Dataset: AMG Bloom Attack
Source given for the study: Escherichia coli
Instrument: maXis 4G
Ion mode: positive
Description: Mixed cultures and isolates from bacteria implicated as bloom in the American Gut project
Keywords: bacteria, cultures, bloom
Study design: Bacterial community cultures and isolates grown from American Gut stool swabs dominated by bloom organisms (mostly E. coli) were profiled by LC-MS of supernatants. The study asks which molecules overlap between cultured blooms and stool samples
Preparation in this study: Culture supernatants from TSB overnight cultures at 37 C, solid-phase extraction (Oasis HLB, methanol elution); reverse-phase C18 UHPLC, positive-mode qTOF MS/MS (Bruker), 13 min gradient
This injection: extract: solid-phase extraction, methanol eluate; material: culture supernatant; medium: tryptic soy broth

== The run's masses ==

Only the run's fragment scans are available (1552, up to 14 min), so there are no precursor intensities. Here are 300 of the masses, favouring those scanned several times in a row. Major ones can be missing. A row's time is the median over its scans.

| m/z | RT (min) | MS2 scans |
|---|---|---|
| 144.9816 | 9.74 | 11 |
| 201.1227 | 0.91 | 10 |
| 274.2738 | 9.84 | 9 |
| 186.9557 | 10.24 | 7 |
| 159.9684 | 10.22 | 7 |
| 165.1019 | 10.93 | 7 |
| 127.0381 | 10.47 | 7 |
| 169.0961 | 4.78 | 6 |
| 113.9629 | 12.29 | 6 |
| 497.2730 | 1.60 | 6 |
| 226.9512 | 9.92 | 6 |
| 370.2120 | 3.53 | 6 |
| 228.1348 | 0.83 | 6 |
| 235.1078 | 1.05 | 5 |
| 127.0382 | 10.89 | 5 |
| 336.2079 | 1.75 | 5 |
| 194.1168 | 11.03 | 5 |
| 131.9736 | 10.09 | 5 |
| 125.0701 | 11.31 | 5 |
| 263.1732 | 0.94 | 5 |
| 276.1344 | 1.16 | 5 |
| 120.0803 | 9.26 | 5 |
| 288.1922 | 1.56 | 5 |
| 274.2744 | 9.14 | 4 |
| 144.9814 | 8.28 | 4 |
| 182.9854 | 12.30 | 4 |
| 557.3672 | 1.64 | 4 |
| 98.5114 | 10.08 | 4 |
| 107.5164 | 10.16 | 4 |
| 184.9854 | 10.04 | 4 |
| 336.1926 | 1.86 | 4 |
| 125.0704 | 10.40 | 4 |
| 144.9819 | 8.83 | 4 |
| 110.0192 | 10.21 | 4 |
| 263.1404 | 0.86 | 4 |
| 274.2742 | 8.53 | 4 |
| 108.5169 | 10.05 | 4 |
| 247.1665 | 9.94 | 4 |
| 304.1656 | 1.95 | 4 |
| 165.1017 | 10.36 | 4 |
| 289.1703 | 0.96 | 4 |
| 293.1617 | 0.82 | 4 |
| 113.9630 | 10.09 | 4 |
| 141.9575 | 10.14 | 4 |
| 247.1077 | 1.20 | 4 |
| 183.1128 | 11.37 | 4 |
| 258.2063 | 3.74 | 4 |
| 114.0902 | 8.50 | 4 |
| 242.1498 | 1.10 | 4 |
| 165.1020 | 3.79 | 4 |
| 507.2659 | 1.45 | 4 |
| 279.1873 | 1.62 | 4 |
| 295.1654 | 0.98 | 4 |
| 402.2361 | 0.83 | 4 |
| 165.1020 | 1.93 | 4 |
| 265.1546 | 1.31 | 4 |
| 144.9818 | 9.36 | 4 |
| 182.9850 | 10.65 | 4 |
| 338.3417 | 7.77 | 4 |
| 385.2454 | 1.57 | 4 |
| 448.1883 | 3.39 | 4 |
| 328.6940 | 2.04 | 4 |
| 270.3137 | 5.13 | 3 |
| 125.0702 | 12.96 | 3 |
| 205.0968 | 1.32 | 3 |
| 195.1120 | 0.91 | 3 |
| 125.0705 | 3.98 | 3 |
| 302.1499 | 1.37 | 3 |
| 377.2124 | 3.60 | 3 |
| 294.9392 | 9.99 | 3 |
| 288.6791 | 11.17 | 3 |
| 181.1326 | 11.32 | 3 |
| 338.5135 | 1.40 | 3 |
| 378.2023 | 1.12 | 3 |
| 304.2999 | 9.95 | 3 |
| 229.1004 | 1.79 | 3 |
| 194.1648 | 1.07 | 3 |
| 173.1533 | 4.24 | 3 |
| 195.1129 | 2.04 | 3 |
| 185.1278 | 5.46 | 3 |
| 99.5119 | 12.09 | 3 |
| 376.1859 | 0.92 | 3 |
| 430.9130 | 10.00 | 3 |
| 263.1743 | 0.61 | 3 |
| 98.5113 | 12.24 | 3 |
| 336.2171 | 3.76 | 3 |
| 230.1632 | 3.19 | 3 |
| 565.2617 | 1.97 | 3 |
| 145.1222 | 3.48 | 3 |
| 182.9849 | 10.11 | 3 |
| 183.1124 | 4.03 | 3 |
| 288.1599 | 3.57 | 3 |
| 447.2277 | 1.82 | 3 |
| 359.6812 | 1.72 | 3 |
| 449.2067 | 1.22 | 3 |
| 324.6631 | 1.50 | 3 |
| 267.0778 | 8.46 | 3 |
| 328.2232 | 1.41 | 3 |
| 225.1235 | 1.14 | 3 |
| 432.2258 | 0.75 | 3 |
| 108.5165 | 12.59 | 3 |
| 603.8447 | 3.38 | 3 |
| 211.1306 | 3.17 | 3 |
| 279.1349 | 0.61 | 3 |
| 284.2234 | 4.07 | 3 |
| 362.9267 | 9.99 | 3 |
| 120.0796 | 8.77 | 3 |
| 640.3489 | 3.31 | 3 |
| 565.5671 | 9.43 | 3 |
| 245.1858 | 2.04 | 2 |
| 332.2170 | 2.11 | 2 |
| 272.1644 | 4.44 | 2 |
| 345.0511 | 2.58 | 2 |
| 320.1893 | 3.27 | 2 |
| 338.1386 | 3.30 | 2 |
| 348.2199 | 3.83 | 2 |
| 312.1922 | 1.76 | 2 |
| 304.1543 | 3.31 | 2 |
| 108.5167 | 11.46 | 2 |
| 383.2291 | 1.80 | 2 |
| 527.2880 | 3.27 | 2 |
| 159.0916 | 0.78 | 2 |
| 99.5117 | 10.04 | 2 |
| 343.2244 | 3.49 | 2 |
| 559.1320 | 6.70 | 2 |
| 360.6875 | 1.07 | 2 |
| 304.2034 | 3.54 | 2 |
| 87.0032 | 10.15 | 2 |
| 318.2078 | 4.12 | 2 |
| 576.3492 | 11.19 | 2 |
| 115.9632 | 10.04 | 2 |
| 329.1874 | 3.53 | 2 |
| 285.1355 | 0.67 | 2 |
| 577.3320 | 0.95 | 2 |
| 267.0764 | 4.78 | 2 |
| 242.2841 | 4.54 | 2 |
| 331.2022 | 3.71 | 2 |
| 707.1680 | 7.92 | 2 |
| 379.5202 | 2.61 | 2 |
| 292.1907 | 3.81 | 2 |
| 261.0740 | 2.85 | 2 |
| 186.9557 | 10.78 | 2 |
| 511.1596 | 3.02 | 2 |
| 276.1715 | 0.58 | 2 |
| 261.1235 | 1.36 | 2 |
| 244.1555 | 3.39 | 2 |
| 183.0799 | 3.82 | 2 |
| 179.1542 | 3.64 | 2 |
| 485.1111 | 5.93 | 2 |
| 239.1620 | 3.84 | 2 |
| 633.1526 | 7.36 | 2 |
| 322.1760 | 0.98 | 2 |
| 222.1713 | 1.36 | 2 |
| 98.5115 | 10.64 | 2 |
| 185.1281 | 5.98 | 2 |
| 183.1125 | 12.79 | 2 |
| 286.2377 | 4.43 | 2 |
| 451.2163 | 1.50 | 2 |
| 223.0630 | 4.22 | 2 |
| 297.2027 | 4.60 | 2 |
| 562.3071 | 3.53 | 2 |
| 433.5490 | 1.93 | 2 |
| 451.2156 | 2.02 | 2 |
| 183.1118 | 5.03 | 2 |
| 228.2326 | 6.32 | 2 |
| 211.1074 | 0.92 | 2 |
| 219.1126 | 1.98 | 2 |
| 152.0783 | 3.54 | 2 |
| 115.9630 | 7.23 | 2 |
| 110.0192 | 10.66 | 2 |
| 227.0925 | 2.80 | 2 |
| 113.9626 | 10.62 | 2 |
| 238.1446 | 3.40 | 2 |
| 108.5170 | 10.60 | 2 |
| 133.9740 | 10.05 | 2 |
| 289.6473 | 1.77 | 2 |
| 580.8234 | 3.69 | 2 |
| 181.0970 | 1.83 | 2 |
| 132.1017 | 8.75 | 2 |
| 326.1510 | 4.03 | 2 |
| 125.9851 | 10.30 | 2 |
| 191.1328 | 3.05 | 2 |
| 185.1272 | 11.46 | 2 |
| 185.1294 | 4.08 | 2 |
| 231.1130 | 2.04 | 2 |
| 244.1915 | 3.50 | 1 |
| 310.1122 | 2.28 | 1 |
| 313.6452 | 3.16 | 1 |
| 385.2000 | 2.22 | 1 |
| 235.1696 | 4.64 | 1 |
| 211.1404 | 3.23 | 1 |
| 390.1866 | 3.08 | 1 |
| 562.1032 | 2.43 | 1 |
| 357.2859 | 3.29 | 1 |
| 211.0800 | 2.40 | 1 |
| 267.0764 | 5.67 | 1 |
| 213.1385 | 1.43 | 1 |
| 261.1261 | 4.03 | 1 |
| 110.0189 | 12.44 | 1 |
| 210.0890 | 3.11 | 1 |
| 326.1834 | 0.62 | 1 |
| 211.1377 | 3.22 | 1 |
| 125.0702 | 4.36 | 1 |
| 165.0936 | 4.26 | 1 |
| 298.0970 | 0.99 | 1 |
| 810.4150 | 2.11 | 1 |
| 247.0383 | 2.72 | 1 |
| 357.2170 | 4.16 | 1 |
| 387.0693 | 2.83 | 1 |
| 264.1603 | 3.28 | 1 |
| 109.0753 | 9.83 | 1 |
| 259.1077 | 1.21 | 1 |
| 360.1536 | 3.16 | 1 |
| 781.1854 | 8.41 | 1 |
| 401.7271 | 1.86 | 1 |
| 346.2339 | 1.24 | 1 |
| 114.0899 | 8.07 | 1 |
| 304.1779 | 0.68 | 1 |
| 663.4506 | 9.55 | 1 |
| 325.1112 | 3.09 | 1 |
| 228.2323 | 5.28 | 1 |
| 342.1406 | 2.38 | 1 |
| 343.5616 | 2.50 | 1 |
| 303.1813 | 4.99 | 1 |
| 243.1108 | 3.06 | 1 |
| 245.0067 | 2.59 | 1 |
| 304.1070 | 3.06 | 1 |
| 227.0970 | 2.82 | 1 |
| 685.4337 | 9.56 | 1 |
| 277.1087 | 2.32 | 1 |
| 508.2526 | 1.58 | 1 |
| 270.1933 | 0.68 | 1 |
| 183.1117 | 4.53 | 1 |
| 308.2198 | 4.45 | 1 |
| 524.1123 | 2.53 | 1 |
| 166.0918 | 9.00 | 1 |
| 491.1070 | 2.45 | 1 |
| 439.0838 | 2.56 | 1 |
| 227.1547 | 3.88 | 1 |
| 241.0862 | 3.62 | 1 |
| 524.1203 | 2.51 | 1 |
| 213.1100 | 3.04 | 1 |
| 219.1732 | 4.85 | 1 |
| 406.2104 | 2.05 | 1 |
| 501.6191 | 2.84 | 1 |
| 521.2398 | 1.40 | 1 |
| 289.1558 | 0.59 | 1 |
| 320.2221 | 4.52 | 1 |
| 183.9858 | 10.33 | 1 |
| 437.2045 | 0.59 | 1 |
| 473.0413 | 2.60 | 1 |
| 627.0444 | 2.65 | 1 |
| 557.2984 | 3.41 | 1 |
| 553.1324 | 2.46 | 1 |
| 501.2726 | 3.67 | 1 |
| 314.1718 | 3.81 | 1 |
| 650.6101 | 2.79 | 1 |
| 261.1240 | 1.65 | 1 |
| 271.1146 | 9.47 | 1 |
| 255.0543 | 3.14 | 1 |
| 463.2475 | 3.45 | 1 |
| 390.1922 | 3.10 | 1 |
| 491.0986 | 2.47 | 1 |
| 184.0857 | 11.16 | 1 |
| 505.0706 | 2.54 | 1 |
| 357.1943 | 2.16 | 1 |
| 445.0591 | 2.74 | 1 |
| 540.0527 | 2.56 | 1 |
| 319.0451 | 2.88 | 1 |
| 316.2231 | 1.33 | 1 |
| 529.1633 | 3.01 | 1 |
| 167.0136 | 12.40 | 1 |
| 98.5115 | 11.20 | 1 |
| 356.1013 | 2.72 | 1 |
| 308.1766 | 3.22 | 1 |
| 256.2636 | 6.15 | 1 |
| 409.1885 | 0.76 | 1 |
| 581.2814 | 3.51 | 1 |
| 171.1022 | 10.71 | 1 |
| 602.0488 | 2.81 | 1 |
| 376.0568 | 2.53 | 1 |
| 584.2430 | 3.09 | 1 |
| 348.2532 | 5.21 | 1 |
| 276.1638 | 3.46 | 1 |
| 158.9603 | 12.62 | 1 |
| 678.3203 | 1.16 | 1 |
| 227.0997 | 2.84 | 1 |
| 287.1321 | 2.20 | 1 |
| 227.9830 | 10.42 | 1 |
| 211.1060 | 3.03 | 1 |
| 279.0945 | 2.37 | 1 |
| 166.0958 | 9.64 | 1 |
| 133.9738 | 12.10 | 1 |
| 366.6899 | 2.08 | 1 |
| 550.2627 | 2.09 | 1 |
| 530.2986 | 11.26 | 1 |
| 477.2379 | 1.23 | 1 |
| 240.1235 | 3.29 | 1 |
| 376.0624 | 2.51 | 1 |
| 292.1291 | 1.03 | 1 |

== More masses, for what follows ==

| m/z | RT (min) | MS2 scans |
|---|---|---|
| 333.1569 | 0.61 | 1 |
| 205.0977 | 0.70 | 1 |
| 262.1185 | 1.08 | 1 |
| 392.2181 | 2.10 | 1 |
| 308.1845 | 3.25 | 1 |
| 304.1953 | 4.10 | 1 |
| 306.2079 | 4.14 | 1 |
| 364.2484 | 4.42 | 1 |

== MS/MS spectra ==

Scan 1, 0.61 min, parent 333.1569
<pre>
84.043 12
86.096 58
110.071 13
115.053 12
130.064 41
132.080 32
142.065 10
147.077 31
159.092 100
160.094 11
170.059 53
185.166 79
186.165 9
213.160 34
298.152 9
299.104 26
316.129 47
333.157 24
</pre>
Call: Losses from the precursor: NH3 to 316.129. Assigned ions: 316.129 C16H18N3O4+, 170.059 C11H8NO+, 159.092 C10H11N2+, 86.096 C5H12N+. [M+H]+ of C16H20N4O4; a weak lead is tryptophylglutamine, NC(=O)CCC(NC(=O)C(N)Cc1c[nH]c2ccccc12)C(=O)O or something close to it. Likely class: Carboxylic acids and derivatives.

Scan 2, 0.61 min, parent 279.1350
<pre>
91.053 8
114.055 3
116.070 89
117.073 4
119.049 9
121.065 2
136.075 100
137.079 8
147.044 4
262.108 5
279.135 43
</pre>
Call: Fragment formulas: 136.075 C8H10NO+, 119.049 C8H7O+, 116.070 C5H10NO2+, 91.053 C7H7+. tyrosyl-proline, C14H18N2O4, [M+H]+, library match (level 2). SMILES NC(Cc1ccc(O)cc1)C(=O)N1CCCC1C(=O)O. Compound class: Organic acids and derivatives > Carboxylic acids and derivatives.

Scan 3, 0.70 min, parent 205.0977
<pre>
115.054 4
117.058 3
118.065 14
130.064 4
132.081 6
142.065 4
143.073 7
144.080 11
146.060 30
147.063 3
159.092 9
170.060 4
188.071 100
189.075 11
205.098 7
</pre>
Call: Level 2: Tryptophan | C11H12N2O2 | [M+H]+ | NC(Cc1c[nH]c2ccccc12)C(=O)O Could also be O=C(O)CNCc1c[nH]c2ccccc12. Compound class: Organoheterocyclic compounds / Indoles and derivatives.

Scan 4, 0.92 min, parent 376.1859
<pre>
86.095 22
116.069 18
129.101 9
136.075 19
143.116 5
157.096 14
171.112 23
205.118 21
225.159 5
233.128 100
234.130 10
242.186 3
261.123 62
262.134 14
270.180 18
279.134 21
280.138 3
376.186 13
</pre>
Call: Fragments: 261.123 C14H17N2O3+, 233.128 C13H17N2O2+. Likely Pro-Tyr-Pro, O=C(NC(Cc1ccc(O)cc1)C(=O)N1CCCC1C(=O)O)C1CCCN1 or a close isomer (C19H25N3O5, [M+H]+).

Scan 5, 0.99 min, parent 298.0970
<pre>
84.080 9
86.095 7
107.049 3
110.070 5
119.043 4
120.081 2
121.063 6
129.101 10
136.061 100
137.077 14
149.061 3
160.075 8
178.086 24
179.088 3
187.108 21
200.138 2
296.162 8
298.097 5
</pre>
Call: Assigned product ions: 136.061 C5H6N5+, 129.101 C6H13N2O+, 86.095 C5H12N+, 84.080 C5H10N+. Likely 5'-methylthioadenosine, CSCC1OC(n2cnc3c(N)ncnc32)C(O)C1O (C11H15N5O3S, [M+H]+).
Ranked candidates for C11H15N5O3S [M+H]+:
  5'-methylthioadenosine, CSCC1OC(n2cnc3c(N)ncnc32)C(O)C1O: 0.77
  not listed: 0.23

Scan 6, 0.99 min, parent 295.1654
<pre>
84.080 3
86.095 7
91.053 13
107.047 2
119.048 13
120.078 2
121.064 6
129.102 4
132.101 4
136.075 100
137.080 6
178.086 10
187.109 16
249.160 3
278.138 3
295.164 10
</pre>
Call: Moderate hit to H-Tyr-Leu-OH, CC(C)CC(NC(=O)C(N)Cc1ccc(O)cc1)C(=O)O; C15H22N2O4 as [M+H]+. The formula is firmer than the structure. The isomer H-Tyr-Ile-OH (CCC(C)C(NC(=O)C(N)Cc1ccc(O)cc1)C(=O)O) fits about as well.

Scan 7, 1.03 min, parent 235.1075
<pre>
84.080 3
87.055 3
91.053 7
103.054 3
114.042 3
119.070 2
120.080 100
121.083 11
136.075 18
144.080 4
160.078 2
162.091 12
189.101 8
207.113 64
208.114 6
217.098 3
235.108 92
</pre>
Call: Losses from the precursor: CO to 207.113. Assigned product ions: 207.113 C11H15N2O2+, 120.080 C8H10N+. Likely CYCLO(-PHE-SER), O=C1NC(Cc2ccccc2)C(=O)NC1CO or a close isomer (C12H14N2O3, [M+H]+). Likely class: Carboxylic acids and derivatives.

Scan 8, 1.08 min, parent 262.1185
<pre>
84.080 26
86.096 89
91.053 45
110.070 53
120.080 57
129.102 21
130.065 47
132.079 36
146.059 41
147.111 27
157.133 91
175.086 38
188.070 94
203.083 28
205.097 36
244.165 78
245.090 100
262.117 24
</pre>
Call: Losses from the precursor: NH3 to 245.090. [M+H]+ of C13H15N3O3; a weak lead is Glycyl-tryptophan, NCC(=O)NC(Cc1c[nH]c2ccccc12)C(=O)O or something close to it.
Ranked candidates for C13H15N3O3 [M+H]+:
  Glycyl-tryptophan, NCC(=O)NC(Cc1c[nH]c2ccccc12)C(=O)O: 0.25
  Trp-gly, NC(Cc1c[nH]c2ccccc12)C(=O)NCC(=O)O: 0.06
  not listed: 0.69

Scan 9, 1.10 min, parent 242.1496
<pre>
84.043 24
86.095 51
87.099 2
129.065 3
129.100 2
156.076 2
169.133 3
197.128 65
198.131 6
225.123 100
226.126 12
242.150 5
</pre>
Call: Losses from the precursor: NH3 to 225.123, CH3NO to 197.128. Fragment formulas: 225.123 C11H17N2O3+, 197.128 C10H17N2O2+, 86.095 C5H12N+, 84.043 C4H6NO+. [M+H]+ of C11H19N3O3; a weak lead is CC(C)CC1NC(=O)C(CCC(N)=O)NC1=O or something close to it.

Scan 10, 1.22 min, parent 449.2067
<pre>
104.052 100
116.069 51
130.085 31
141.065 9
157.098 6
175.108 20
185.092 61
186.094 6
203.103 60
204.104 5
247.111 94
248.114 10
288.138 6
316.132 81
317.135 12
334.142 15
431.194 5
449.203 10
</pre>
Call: Likely CSCCC(NC(=O)C(NC(=O)C(N)C(C)O)C(C)O)C(=O)N1CCCC1C(=O)O or a close isomer (C18H32N4O7S, [M+H]+). Likely class: Carboxylic acids and derivatives.

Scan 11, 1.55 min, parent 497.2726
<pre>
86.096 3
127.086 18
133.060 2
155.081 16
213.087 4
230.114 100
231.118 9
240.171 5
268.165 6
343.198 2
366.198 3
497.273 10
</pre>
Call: [M+H]+ of C22H36N6O7; a weak lead is CCC(C)C(NC(=O)C1CCCN1C(=O)CN)C(=O)N1CCCC1C(=O)NC(CC(N)=O)C(=O)O or something close to it. Likely class: Polypeptides.

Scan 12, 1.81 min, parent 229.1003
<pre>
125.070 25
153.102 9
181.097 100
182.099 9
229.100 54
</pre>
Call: Losses from the precursor: CH4S to 181.097. [M+H]+ of C10H16N2O2S; a weak lead is cyclo(methionylpropyl), CSCCC1NC(=O)C2CCCN2C1=O or something close to it.

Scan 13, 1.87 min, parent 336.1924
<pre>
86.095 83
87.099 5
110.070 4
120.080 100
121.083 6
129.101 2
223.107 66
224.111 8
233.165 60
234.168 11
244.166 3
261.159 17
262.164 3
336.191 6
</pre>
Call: Losses from the precursor: C2H5NO2 to 261.159. [M+H]+ of C17H25N3O4; a weak lead is Leu-Phe-Gly, CC(C)CC(N)C(=O)NC(Cc1ccccc1)C(=O)NCC(=O)O or something close to it.
Ranked candidates for C17H25N3O4 [M+H]+:
  Leu-Phe-Gly, CC(C)CC(N)C(=O)NC(Cc1ccccc1)C(=O)NCC(=O)O: 0.38
  Ile-Phe-Gly, CCC(C)C(N)C(=O)NC(Cc1ccccc1)C(=O)NCC(=O)O: 0.07
  not listed: 0.55

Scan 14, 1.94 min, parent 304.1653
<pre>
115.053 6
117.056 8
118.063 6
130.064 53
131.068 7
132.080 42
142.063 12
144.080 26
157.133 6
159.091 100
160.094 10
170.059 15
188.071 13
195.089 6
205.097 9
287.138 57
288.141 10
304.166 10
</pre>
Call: Losses from the precursor: NH3 to 287.138. [M+H]+ of C16H21N3O3; a weak lead is tryptophylvaline, CC(C)C(NC(=O)C(N)Cc1c[nH]c2ccccc12)C(=O)O or something close to it. Likely class: Carboxylic acids and derivatives.

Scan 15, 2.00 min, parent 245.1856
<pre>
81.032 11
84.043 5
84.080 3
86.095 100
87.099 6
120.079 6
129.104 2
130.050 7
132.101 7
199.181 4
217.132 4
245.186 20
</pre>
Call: Fragment formulas: 199.181 C11H23N2O+, 132.101 C6H14NO2+, 86.095 C5H12N+. Tentative: Leucylleucine (C12H24N2O3, [M+H]+), OC(=O)C(CC(C)C)NC(=O)C(N)CC(C)C, or a close isomer. Alternative with the same formula: H-Leu-Ile-OH (CCC(C)C(NC(=O)C(N)CC(C)C)C(=O)O). (Organic acids and derivatives / Carboxylic acids and derivatives)

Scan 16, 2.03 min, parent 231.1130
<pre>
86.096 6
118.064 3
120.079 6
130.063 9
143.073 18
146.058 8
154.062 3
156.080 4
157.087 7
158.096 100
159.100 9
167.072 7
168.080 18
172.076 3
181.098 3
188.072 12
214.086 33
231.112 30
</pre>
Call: Formula C13H14N2O2, ion [M+H]+. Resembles Tetrahydroharman-3-carboxylic acid (c12c([nH]c3ccccc13)C(C)NC(C(=O)O)C2) but not peak for peak; possibly an isomer.

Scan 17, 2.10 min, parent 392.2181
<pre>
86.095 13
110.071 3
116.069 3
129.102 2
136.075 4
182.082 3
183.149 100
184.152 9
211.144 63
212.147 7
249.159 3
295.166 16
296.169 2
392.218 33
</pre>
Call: Fragment formulas: 295.166 C15H23N2O4+, 211.144 C11H19N2O2+, 183.149 C10H19N2O+, 86.095 C5H12N+. [M+H]+ of C20H29N3O5; a weak lead is Pro-Leu-Tyr, CC(C)CC(NC(=O)C1CCCN1)C(=O)NC(Cc1ccc(O)cc1)C(=O)O or something close to it.
Ranked candidates for C20H29N3O5 [M+H]+:
  Pro-Leu-Tyr, CC(C)CC(NC(=O)C1CCCN1)C(=O)NC(Cc1ccc(O)cc1)C(=O)O: 0.13
  Pro-Ile-Tyr, CCC(C)C(NC(=O)C1CCCN1)C(=O)NC(Cc1ccc(O)cc1)C(=O)O: 0.07
  not listed: 0.80

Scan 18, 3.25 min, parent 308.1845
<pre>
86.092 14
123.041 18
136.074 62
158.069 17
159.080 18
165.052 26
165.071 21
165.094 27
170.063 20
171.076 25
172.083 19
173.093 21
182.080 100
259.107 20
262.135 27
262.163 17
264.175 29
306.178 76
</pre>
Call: Fragments: 182.080 C9H12NO3+, 159.080 C11H11O+. [M+H]+ of C17H25NO4; a weak lead is Tyr-C8:0, CCCCCCCC(=O)NC(Cc1ccc(O)cc1)C(=O)O or something close to it.

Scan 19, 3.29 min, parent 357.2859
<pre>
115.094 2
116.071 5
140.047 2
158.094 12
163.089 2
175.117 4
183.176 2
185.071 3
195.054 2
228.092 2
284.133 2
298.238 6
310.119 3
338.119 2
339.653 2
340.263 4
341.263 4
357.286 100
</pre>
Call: Likely Arg-C12:0, CCCCCCCCCCCC(=O)NC(CCCNC(=N)N)C(=O)O or a close isomer (C18H36N4O3, [M+H]+).

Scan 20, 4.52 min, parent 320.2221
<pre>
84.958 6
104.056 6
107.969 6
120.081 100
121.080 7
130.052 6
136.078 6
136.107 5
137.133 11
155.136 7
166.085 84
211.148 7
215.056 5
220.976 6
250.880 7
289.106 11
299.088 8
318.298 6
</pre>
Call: [M+H]+ of C19H29NO3; a weak lead is Phe-C10:0, CCCCCCCCCC(=O)NC(Cc1ccccc1)C(=O)O or something close to it. Likely class: Carboxylic acids and derivatives. A better scan would help confirm this.
Ranked candidates for C19H29NO3 [M+H]+:
  Phe-C10:0, CCCCCCCCCC(=O)NC(Cc1ccccc1)C(=O)O: 0.38
  2-(3,7-dimethyloctanoylamino)-3-phenylpropanoic acid, CC(C)CCCC(C)CC(=O)NC(Cc1ccccc1)C(=O)O: 0.07
  not listed: 0.55

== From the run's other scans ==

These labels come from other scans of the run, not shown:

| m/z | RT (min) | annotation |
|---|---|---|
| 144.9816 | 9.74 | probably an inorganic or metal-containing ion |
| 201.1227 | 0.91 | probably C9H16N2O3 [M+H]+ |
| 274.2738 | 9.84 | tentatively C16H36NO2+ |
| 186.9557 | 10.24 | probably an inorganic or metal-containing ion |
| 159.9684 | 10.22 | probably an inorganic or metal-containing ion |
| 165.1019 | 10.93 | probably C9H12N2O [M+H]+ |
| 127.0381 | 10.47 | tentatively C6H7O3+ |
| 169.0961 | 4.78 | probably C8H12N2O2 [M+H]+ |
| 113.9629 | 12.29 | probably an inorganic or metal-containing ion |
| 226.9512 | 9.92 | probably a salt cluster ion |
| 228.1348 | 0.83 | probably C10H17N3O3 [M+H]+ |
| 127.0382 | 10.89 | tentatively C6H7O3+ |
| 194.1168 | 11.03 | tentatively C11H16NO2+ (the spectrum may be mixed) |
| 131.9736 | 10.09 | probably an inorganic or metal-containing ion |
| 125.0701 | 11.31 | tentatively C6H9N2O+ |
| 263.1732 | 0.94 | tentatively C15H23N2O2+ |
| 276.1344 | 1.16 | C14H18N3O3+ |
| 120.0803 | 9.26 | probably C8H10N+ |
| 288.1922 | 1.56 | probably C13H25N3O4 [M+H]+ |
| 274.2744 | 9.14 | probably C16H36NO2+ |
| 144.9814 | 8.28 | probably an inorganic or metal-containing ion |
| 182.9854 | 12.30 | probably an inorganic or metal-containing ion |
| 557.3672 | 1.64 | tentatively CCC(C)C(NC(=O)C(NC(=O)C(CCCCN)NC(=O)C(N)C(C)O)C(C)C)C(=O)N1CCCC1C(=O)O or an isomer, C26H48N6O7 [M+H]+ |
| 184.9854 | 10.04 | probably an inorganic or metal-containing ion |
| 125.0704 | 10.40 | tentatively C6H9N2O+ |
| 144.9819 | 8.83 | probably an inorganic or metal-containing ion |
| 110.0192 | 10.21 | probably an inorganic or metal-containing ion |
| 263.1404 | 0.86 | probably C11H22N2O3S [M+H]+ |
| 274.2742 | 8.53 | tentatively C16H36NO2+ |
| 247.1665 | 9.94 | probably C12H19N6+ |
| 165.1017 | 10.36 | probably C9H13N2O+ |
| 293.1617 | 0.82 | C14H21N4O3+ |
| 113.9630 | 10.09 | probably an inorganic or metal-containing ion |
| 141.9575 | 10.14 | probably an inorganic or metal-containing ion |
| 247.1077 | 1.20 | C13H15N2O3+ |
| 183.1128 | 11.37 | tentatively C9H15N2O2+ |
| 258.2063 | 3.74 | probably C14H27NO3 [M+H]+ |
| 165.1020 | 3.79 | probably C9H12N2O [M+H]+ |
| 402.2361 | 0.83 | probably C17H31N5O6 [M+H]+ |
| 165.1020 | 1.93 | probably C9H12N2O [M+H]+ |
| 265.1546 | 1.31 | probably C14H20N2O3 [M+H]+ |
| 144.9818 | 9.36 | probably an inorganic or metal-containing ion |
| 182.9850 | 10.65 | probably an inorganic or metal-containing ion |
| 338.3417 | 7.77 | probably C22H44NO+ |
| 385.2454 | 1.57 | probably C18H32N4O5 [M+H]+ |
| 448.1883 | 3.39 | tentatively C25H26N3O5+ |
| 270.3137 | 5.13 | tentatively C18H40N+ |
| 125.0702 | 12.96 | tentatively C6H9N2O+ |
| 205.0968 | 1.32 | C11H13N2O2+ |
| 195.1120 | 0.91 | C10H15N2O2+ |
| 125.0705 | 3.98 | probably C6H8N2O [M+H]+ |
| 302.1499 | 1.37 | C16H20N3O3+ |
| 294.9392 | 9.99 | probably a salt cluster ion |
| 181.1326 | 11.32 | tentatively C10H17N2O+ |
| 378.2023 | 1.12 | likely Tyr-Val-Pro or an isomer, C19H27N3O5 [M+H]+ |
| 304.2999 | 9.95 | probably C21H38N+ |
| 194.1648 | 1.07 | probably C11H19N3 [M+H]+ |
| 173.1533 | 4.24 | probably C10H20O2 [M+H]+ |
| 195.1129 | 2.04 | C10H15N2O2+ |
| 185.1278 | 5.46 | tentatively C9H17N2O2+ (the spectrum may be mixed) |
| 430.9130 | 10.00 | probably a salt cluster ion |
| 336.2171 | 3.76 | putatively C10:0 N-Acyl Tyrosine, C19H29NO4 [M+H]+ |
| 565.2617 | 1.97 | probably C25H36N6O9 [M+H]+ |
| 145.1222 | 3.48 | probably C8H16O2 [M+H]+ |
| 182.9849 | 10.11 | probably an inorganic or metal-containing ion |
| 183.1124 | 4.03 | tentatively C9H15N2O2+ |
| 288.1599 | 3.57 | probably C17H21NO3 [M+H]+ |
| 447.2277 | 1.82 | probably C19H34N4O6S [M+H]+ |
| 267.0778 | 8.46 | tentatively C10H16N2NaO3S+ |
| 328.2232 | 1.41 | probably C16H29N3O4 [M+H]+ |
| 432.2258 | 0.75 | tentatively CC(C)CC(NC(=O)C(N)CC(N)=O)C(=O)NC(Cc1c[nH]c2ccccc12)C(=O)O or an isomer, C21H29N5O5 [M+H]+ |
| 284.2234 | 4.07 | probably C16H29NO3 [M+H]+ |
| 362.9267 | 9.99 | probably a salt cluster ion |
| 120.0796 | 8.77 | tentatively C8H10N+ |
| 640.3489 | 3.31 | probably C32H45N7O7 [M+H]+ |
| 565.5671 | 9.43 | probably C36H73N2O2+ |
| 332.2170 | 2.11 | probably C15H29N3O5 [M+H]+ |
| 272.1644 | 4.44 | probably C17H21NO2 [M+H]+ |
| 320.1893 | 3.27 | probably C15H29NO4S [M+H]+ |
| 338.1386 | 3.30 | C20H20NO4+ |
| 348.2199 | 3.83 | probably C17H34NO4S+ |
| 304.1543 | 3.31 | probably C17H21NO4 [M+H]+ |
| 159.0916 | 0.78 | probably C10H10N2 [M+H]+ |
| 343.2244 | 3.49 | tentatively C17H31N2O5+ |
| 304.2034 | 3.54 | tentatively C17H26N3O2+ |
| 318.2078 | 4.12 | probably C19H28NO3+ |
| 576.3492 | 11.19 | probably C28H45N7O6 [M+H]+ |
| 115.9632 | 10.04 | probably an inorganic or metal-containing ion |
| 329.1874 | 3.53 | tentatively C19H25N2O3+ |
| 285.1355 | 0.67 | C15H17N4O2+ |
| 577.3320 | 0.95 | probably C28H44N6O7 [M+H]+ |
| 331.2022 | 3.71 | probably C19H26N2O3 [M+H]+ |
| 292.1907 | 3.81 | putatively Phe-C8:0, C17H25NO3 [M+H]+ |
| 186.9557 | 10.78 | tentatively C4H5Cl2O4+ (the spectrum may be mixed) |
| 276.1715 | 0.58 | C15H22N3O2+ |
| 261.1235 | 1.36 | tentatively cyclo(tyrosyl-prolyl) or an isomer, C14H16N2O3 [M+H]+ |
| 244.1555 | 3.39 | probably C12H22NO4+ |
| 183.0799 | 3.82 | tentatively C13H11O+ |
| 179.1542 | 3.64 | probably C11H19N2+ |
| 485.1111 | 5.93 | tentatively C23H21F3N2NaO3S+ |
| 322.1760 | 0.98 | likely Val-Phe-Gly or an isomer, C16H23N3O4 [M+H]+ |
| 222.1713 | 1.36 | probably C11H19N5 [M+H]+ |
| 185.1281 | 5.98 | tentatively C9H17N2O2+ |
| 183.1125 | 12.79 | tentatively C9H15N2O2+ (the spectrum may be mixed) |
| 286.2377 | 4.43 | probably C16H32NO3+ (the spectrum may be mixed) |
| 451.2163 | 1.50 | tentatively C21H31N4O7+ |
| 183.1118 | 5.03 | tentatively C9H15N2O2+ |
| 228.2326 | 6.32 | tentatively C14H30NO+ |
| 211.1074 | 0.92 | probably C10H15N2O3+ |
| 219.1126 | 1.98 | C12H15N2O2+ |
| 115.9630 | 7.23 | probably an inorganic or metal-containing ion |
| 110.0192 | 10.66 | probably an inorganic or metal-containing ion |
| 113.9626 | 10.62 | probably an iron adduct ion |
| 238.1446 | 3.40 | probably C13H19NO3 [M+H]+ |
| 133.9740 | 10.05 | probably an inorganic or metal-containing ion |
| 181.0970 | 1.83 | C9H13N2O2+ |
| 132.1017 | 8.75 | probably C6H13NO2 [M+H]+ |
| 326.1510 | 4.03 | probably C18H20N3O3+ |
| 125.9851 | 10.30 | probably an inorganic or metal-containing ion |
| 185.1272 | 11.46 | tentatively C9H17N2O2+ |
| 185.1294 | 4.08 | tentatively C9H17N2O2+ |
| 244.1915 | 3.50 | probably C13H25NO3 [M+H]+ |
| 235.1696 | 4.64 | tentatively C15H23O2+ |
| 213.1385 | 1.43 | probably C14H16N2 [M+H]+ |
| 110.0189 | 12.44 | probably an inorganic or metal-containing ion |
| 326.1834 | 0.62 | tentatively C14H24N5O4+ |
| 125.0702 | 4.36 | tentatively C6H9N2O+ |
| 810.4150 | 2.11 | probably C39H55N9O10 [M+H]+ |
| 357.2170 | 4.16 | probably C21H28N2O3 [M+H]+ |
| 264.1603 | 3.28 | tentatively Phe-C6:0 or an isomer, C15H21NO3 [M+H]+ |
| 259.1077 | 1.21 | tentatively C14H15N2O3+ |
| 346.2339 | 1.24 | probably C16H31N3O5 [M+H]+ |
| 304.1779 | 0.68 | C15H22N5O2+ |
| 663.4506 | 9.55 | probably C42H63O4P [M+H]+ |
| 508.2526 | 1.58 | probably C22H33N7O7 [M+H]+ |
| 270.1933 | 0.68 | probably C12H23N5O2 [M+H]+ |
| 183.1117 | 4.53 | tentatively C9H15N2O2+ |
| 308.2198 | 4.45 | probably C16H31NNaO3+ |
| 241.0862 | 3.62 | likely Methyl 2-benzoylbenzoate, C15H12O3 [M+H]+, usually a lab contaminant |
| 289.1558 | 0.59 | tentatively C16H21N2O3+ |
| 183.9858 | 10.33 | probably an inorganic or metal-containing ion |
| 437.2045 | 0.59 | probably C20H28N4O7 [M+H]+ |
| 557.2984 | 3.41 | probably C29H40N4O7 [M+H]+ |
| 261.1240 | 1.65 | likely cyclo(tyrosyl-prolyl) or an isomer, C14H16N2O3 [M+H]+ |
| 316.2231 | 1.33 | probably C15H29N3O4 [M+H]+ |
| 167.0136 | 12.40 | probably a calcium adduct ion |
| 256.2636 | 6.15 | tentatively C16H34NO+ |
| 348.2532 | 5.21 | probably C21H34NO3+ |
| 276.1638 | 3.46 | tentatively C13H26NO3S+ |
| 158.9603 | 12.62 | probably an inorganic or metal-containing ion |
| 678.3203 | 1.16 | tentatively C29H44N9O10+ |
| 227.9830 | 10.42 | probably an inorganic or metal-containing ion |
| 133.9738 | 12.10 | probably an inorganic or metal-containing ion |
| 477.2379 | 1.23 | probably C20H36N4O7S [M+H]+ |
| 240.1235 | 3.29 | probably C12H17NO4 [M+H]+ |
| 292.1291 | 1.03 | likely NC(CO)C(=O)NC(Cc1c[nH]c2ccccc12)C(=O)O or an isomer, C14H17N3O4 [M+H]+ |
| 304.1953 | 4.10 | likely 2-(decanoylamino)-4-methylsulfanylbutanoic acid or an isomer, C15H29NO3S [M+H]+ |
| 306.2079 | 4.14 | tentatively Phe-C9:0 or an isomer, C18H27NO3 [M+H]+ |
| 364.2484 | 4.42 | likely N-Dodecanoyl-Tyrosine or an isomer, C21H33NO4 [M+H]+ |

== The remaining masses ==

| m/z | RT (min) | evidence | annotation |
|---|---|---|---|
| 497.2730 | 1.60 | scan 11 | tentatively CCC(C)C(NC(=O)C1CCCN1C(=O)CN)C(=O)N1CCCC1C(=O)NC(CC(N)=O)C(=O)O or an isomer, C22H36N6O7 [M+H]+ |
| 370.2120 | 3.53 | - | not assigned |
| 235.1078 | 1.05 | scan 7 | likely CYCLO(-PHE-SER) or an isomer, C12H14N2O3 [M+H]+ |
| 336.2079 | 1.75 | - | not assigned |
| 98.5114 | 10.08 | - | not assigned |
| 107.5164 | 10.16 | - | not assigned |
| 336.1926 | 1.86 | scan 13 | tentatively Leu-Phe-Gly or an isomer, C17H25N3O4 [M+H]+ |
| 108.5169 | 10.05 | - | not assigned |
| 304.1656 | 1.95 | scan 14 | tentatively tryptophylvaline or an isomer, C16H21N3O3 [M+H]+ |
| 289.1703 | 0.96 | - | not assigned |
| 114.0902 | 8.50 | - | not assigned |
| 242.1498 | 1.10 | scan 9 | tentatively CC(C)CC1NC(=O)C(CCC(N)=O)NC1=O or an isomer, C11H19N3O3 [M+H]+ |
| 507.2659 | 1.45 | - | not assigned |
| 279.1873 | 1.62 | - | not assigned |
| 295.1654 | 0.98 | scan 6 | tentatively H-Tyr-Leu-OH or an isomer, C15H22N2O4 [M+H]+ |
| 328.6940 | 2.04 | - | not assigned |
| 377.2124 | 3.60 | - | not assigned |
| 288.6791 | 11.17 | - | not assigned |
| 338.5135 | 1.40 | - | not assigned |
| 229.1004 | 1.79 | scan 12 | tentatively cyclo(methionylpropyl) or an isomer, C10H16N2O2S [M+H]+ |
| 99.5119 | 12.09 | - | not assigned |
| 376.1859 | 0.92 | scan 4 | likely Pro-Tyr-Pro or an isomer, C19H25N3O5 [M+H]+ |
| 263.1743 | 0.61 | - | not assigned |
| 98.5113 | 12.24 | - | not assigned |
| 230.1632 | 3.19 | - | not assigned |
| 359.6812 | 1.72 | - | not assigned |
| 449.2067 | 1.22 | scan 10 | likely CSCCC(NC(=O)C(NC(=O)C(N)C(C)O)C(C)O)C(=O)N1CCCC1C(=O)O or an isomer, C18H32N4O7S [M+H]+ |
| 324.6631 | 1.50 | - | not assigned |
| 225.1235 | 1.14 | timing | probably [M+H-NH3]+ of the molecule that gives 242.1498 (tentatively CC(C)CC1NC(=O)C(CCC(N)=O)NC1=O or an isomer) |
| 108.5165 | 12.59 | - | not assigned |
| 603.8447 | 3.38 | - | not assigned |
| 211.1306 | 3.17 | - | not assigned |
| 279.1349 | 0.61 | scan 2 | putatively tyrosyl-proline, C14H18N2O4 [M+H]+ |
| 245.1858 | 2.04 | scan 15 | tentatively Leucylleucine or an isomer, C12H24N2O3 [M+H]+ |
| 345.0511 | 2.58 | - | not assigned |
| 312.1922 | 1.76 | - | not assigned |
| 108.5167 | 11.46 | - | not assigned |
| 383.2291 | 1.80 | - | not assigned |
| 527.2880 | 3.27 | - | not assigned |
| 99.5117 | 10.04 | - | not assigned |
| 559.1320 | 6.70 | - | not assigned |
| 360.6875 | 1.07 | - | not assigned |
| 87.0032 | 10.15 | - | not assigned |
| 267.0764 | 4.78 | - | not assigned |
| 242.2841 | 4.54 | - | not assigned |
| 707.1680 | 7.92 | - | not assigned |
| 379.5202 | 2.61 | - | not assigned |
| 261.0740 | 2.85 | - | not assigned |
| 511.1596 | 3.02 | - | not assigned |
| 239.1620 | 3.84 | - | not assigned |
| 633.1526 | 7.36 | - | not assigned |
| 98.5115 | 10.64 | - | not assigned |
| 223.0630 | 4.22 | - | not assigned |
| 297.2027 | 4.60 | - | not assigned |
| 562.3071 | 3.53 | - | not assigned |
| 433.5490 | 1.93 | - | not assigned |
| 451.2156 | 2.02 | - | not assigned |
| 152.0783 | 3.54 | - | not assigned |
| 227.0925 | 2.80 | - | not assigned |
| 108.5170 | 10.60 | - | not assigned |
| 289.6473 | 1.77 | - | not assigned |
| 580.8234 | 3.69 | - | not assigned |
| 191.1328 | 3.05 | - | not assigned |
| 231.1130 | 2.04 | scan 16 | tentatively Tetrahydroharman-3-carboxylic acid or an isomer, C13H14N2O2 [M+H]+ |
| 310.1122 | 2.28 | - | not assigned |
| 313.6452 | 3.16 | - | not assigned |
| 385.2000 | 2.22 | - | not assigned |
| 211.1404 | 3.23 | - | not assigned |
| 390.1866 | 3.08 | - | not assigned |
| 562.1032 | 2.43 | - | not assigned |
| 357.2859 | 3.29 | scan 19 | likely Arg-C12:0 or an isomer, C18H36N4O3 [M+H]+ |
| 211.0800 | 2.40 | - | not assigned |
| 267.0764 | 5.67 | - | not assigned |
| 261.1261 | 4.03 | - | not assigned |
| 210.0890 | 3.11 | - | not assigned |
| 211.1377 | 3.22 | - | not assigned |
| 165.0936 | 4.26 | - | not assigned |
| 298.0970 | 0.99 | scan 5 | likely 5'-methylthioadenosine, C11H15N5O3S [M+H]+ |
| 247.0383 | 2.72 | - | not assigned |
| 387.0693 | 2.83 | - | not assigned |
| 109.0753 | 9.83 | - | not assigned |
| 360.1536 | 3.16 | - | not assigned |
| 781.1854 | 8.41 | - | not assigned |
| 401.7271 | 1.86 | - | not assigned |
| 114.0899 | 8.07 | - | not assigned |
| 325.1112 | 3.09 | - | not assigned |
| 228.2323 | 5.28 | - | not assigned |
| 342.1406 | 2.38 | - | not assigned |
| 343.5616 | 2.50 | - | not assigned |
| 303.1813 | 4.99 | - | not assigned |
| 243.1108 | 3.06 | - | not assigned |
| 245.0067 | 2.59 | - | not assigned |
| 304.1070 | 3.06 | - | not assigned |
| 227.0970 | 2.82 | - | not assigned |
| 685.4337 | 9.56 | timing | probably [M+Na]+ of the molecule that gives 663.4506 (C42H63O4P) |
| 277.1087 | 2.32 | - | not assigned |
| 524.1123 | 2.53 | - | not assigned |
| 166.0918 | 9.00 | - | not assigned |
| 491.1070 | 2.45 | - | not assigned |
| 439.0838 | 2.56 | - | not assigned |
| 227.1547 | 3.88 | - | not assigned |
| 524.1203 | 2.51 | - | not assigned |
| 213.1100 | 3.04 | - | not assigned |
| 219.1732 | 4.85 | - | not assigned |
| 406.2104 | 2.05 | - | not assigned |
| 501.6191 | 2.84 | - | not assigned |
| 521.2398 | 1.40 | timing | probably [2M+H]+ of the molecule that gives 261.1235 (tentatively cyclo(tyrosyl-prolyl) or an isomer) |
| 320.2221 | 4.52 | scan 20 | tentatively Phe-C10:0 or an isomer, C19H29NO3 [M+H]+ |
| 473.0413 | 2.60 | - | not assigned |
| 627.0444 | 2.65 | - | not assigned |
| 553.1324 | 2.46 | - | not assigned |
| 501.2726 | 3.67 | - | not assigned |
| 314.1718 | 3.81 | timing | probably [M+Na]+ of the molecule that gives 292.1907 (putatively Phe-C8:0) |
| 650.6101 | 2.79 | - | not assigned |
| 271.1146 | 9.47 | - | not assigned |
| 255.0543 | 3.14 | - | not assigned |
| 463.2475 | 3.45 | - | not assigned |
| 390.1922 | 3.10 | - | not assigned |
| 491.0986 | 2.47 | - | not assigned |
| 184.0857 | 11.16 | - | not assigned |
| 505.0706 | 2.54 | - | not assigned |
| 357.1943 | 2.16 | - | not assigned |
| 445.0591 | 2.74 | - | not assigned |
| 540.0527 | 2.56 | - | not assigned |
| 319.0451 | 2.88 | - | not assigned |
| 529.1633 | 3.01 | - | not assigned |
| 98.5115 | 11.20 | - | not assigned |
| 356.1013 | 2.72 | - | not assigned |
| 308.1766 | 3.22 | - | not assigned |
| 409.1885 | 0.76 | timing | probably [2M+H]+ of the molecule that gives 205.0977 (putatively Tryptophan or an isomer) |
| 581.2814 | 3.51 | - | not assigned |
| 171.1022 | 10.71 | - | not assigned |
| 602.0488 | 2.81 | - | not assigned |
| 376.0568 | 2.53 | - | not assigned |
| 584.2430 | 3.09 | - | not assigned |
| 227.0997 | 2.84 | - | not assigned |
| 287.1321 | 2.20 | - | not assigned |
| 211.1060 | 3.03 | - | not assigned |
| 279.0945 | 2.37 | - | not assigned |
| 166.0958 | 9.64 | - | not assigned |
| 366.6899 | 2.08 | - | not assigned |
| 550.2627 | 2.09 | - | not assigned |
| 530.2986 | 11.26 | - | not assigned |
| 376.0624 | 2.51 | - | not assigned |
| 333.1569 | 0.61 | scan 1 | tentatively tryptophylglutamine or an isomer, C16H20N4O4 [M+H]+ |
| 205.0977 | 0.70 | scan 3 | putatively Tryptophan or an isomer, C11H12N2O2 [M+H]+ |
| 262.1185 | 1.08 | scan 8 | tentatively Glycyl-tryptophan or an isomer, C13H15N3O3 [M+H]+ |
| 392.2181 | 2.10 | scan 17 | tentatively Pro-Leu-Tyr or an isomer, C20H29N3O5 [M+H]+ |
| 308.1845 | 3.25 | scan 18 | tentatively Tyr-C8:0 or an isomer, C17H25NO4 [M+H]+ |

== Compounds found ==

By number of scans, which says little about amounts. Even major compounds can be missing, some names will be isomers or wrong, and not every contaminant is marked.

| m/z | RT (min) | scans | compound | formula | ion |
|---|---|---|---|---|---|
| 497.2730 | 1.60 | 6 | tentatively CCC(C)C(NC(=O)C1CCCN1C(=O)CN)C(=O)N1CCCC1C(=O)NC(CC(N)=O)C(=O)O or an isomer | C22H36N6O7 | [M+H]+ |
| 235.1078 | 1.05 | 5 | likely CYCLO(-PHE-SER) or an isomer | C12H14N2O3 | [M+H]+ |
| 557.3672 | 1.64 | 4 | tentatively CCC(C)C(NC(=O)C(NC(=O)C(CCCCN)NC(=O)C(N)C(C)O)C(C)C)C(=O)N1CCCC1C(=O)O or an isomer | C26H48N6O7 | [M+H]+ |
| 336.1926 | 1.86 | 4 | tentatively Leu-Phe-Gly or an isomer | C17H25N3O4 | [M+H]+ |
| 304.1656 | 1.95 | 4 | tentatively tryptophylvaline or an isomer | C16H21N3O3 | [M+H]+ |
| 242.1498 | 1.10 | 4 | tentatively CC(C)CC1NC(=O)C(CCC(N)=O)NC1=O or an isomer | C11H19N3O3 | [M+H]+ |
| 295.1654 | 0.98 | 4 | tentatively H-Tyr-Leu-OH or an isomer | C15H22N2O4 | [M+H]+ |
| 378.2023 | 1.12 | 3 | likely Tyr-Val-Pro or an isomer | C19H27N3O5 | [M+H]+ |
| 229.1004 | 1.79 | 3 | tentatively cyclo(methionylpropyl) or an isomer | C10H16N2O2S | [M+H]+ |
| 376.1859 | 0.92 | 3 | likely Pro-Tyr-Pro or an isomer | C19H25N3O5 | [M+H]+ |
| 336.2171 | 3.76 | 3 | putatively C10:0 N-Acyl Tyrosine | C19H29NO4 | [M+H]+ |
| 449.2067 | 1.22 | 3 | likely CSCCC(NC(=O)C(NC(=O)C(N)C(C)O)C(C)O)C(=O)N1CCCC1C(=O)O or an isomer | C18H32N4O7S | [M+H]+ |
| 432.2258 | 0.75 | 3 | tentatively CC(C)CC(NC(=O)C(N)CC(N)=O)C(=O)NC(Cc1c[nH]c2ccccc12)C(=O)O or an isomer | C21H29N5O5 | [M+H]+ |
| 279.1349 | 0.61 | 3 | putatively tyrosyl-proline | C14H18N2O4 | [M+H]+ |
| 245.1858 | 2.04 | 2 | tentatively Leucylleucine or an isomer | C12H24N2O3 | [M+H]+ |
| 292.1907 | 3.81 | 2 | putatively Phe-C8:0 | C17H25NO3 | [M+H]+ |
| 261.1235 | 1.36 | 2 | tentatively cyclo(tyrosyl-prolyl) or an isomer | C14H16N2O3 | [M+H]+ |
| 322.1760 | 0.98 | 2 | likely Val-Phe-Gly or an isomer | C16H23N3O4 | [M+H]+ |
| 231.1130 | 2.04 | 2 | tentatively Tetrahydroharman-3-carboxylic acid or an isomer | C13H14N2O2 | [M+H]+ |
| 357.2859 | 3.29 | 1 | likely Arg-C12:0 or an isomer | C18H36N4O3 | [M+H]+ |
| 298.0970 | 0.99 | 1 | likely 5'-methylthioadenosine | C11H15N5O3S | [M+H]+ |
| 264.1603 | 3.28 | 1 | tentatively Phe-C6:0 or an isomer | C15H21NO3 | [M+H]+ |
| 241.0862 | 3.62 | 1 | likely Methyl 2-benzoylbenzoate, usually a lab contaminant | C15H12O3 | [M+H]+ |
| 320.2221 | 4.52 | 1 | tentatively Phe-C10:0 or an isomer | C19H29NO3 | [M+H]+ |
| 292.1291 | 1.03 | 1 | likely NC(CO)C(=O)NC(Cc1c[nH]c2ccccc12)C(=O)O or an isomer | C14H17N3O4 | [M+H]+ |
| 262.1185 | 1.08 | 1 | tentatively Glycyl-tryptophan or an isomer | C13H15N3O3 | [M+H]+ |
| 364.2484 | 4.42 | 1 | likely N-Dodecanoyl-Tyrosine or an isomer | C21H33NO4 | [M+H]+ |
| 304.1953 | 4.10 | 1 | likely 2-(decanoylamino)-4-methylsulfanylbutanoic acid or an isomer | C15H29NO3S | [M+H]+ |
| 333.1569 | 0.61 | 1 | tentatively tryptophylglutamine or an isomer | C16H20N4O4 | [M+H]+ |
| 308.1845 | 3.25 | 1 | tentatively Tyr-C8:0 or an isomer | C17H25NO4 | [M+H]+ |
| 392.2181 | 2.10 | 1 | tentatively Pro-Leu-Tyr or an isomer | C20H29N3O5 | [M+H]+ |
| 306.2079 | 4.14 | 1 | tentatively Phe-C9:0 or an isomer | C18H27NO3 | [M+H]+ |
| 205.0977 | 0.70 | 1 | putatively Tryptophan or an isomer | C11H12N2O2 | [M+H]+ |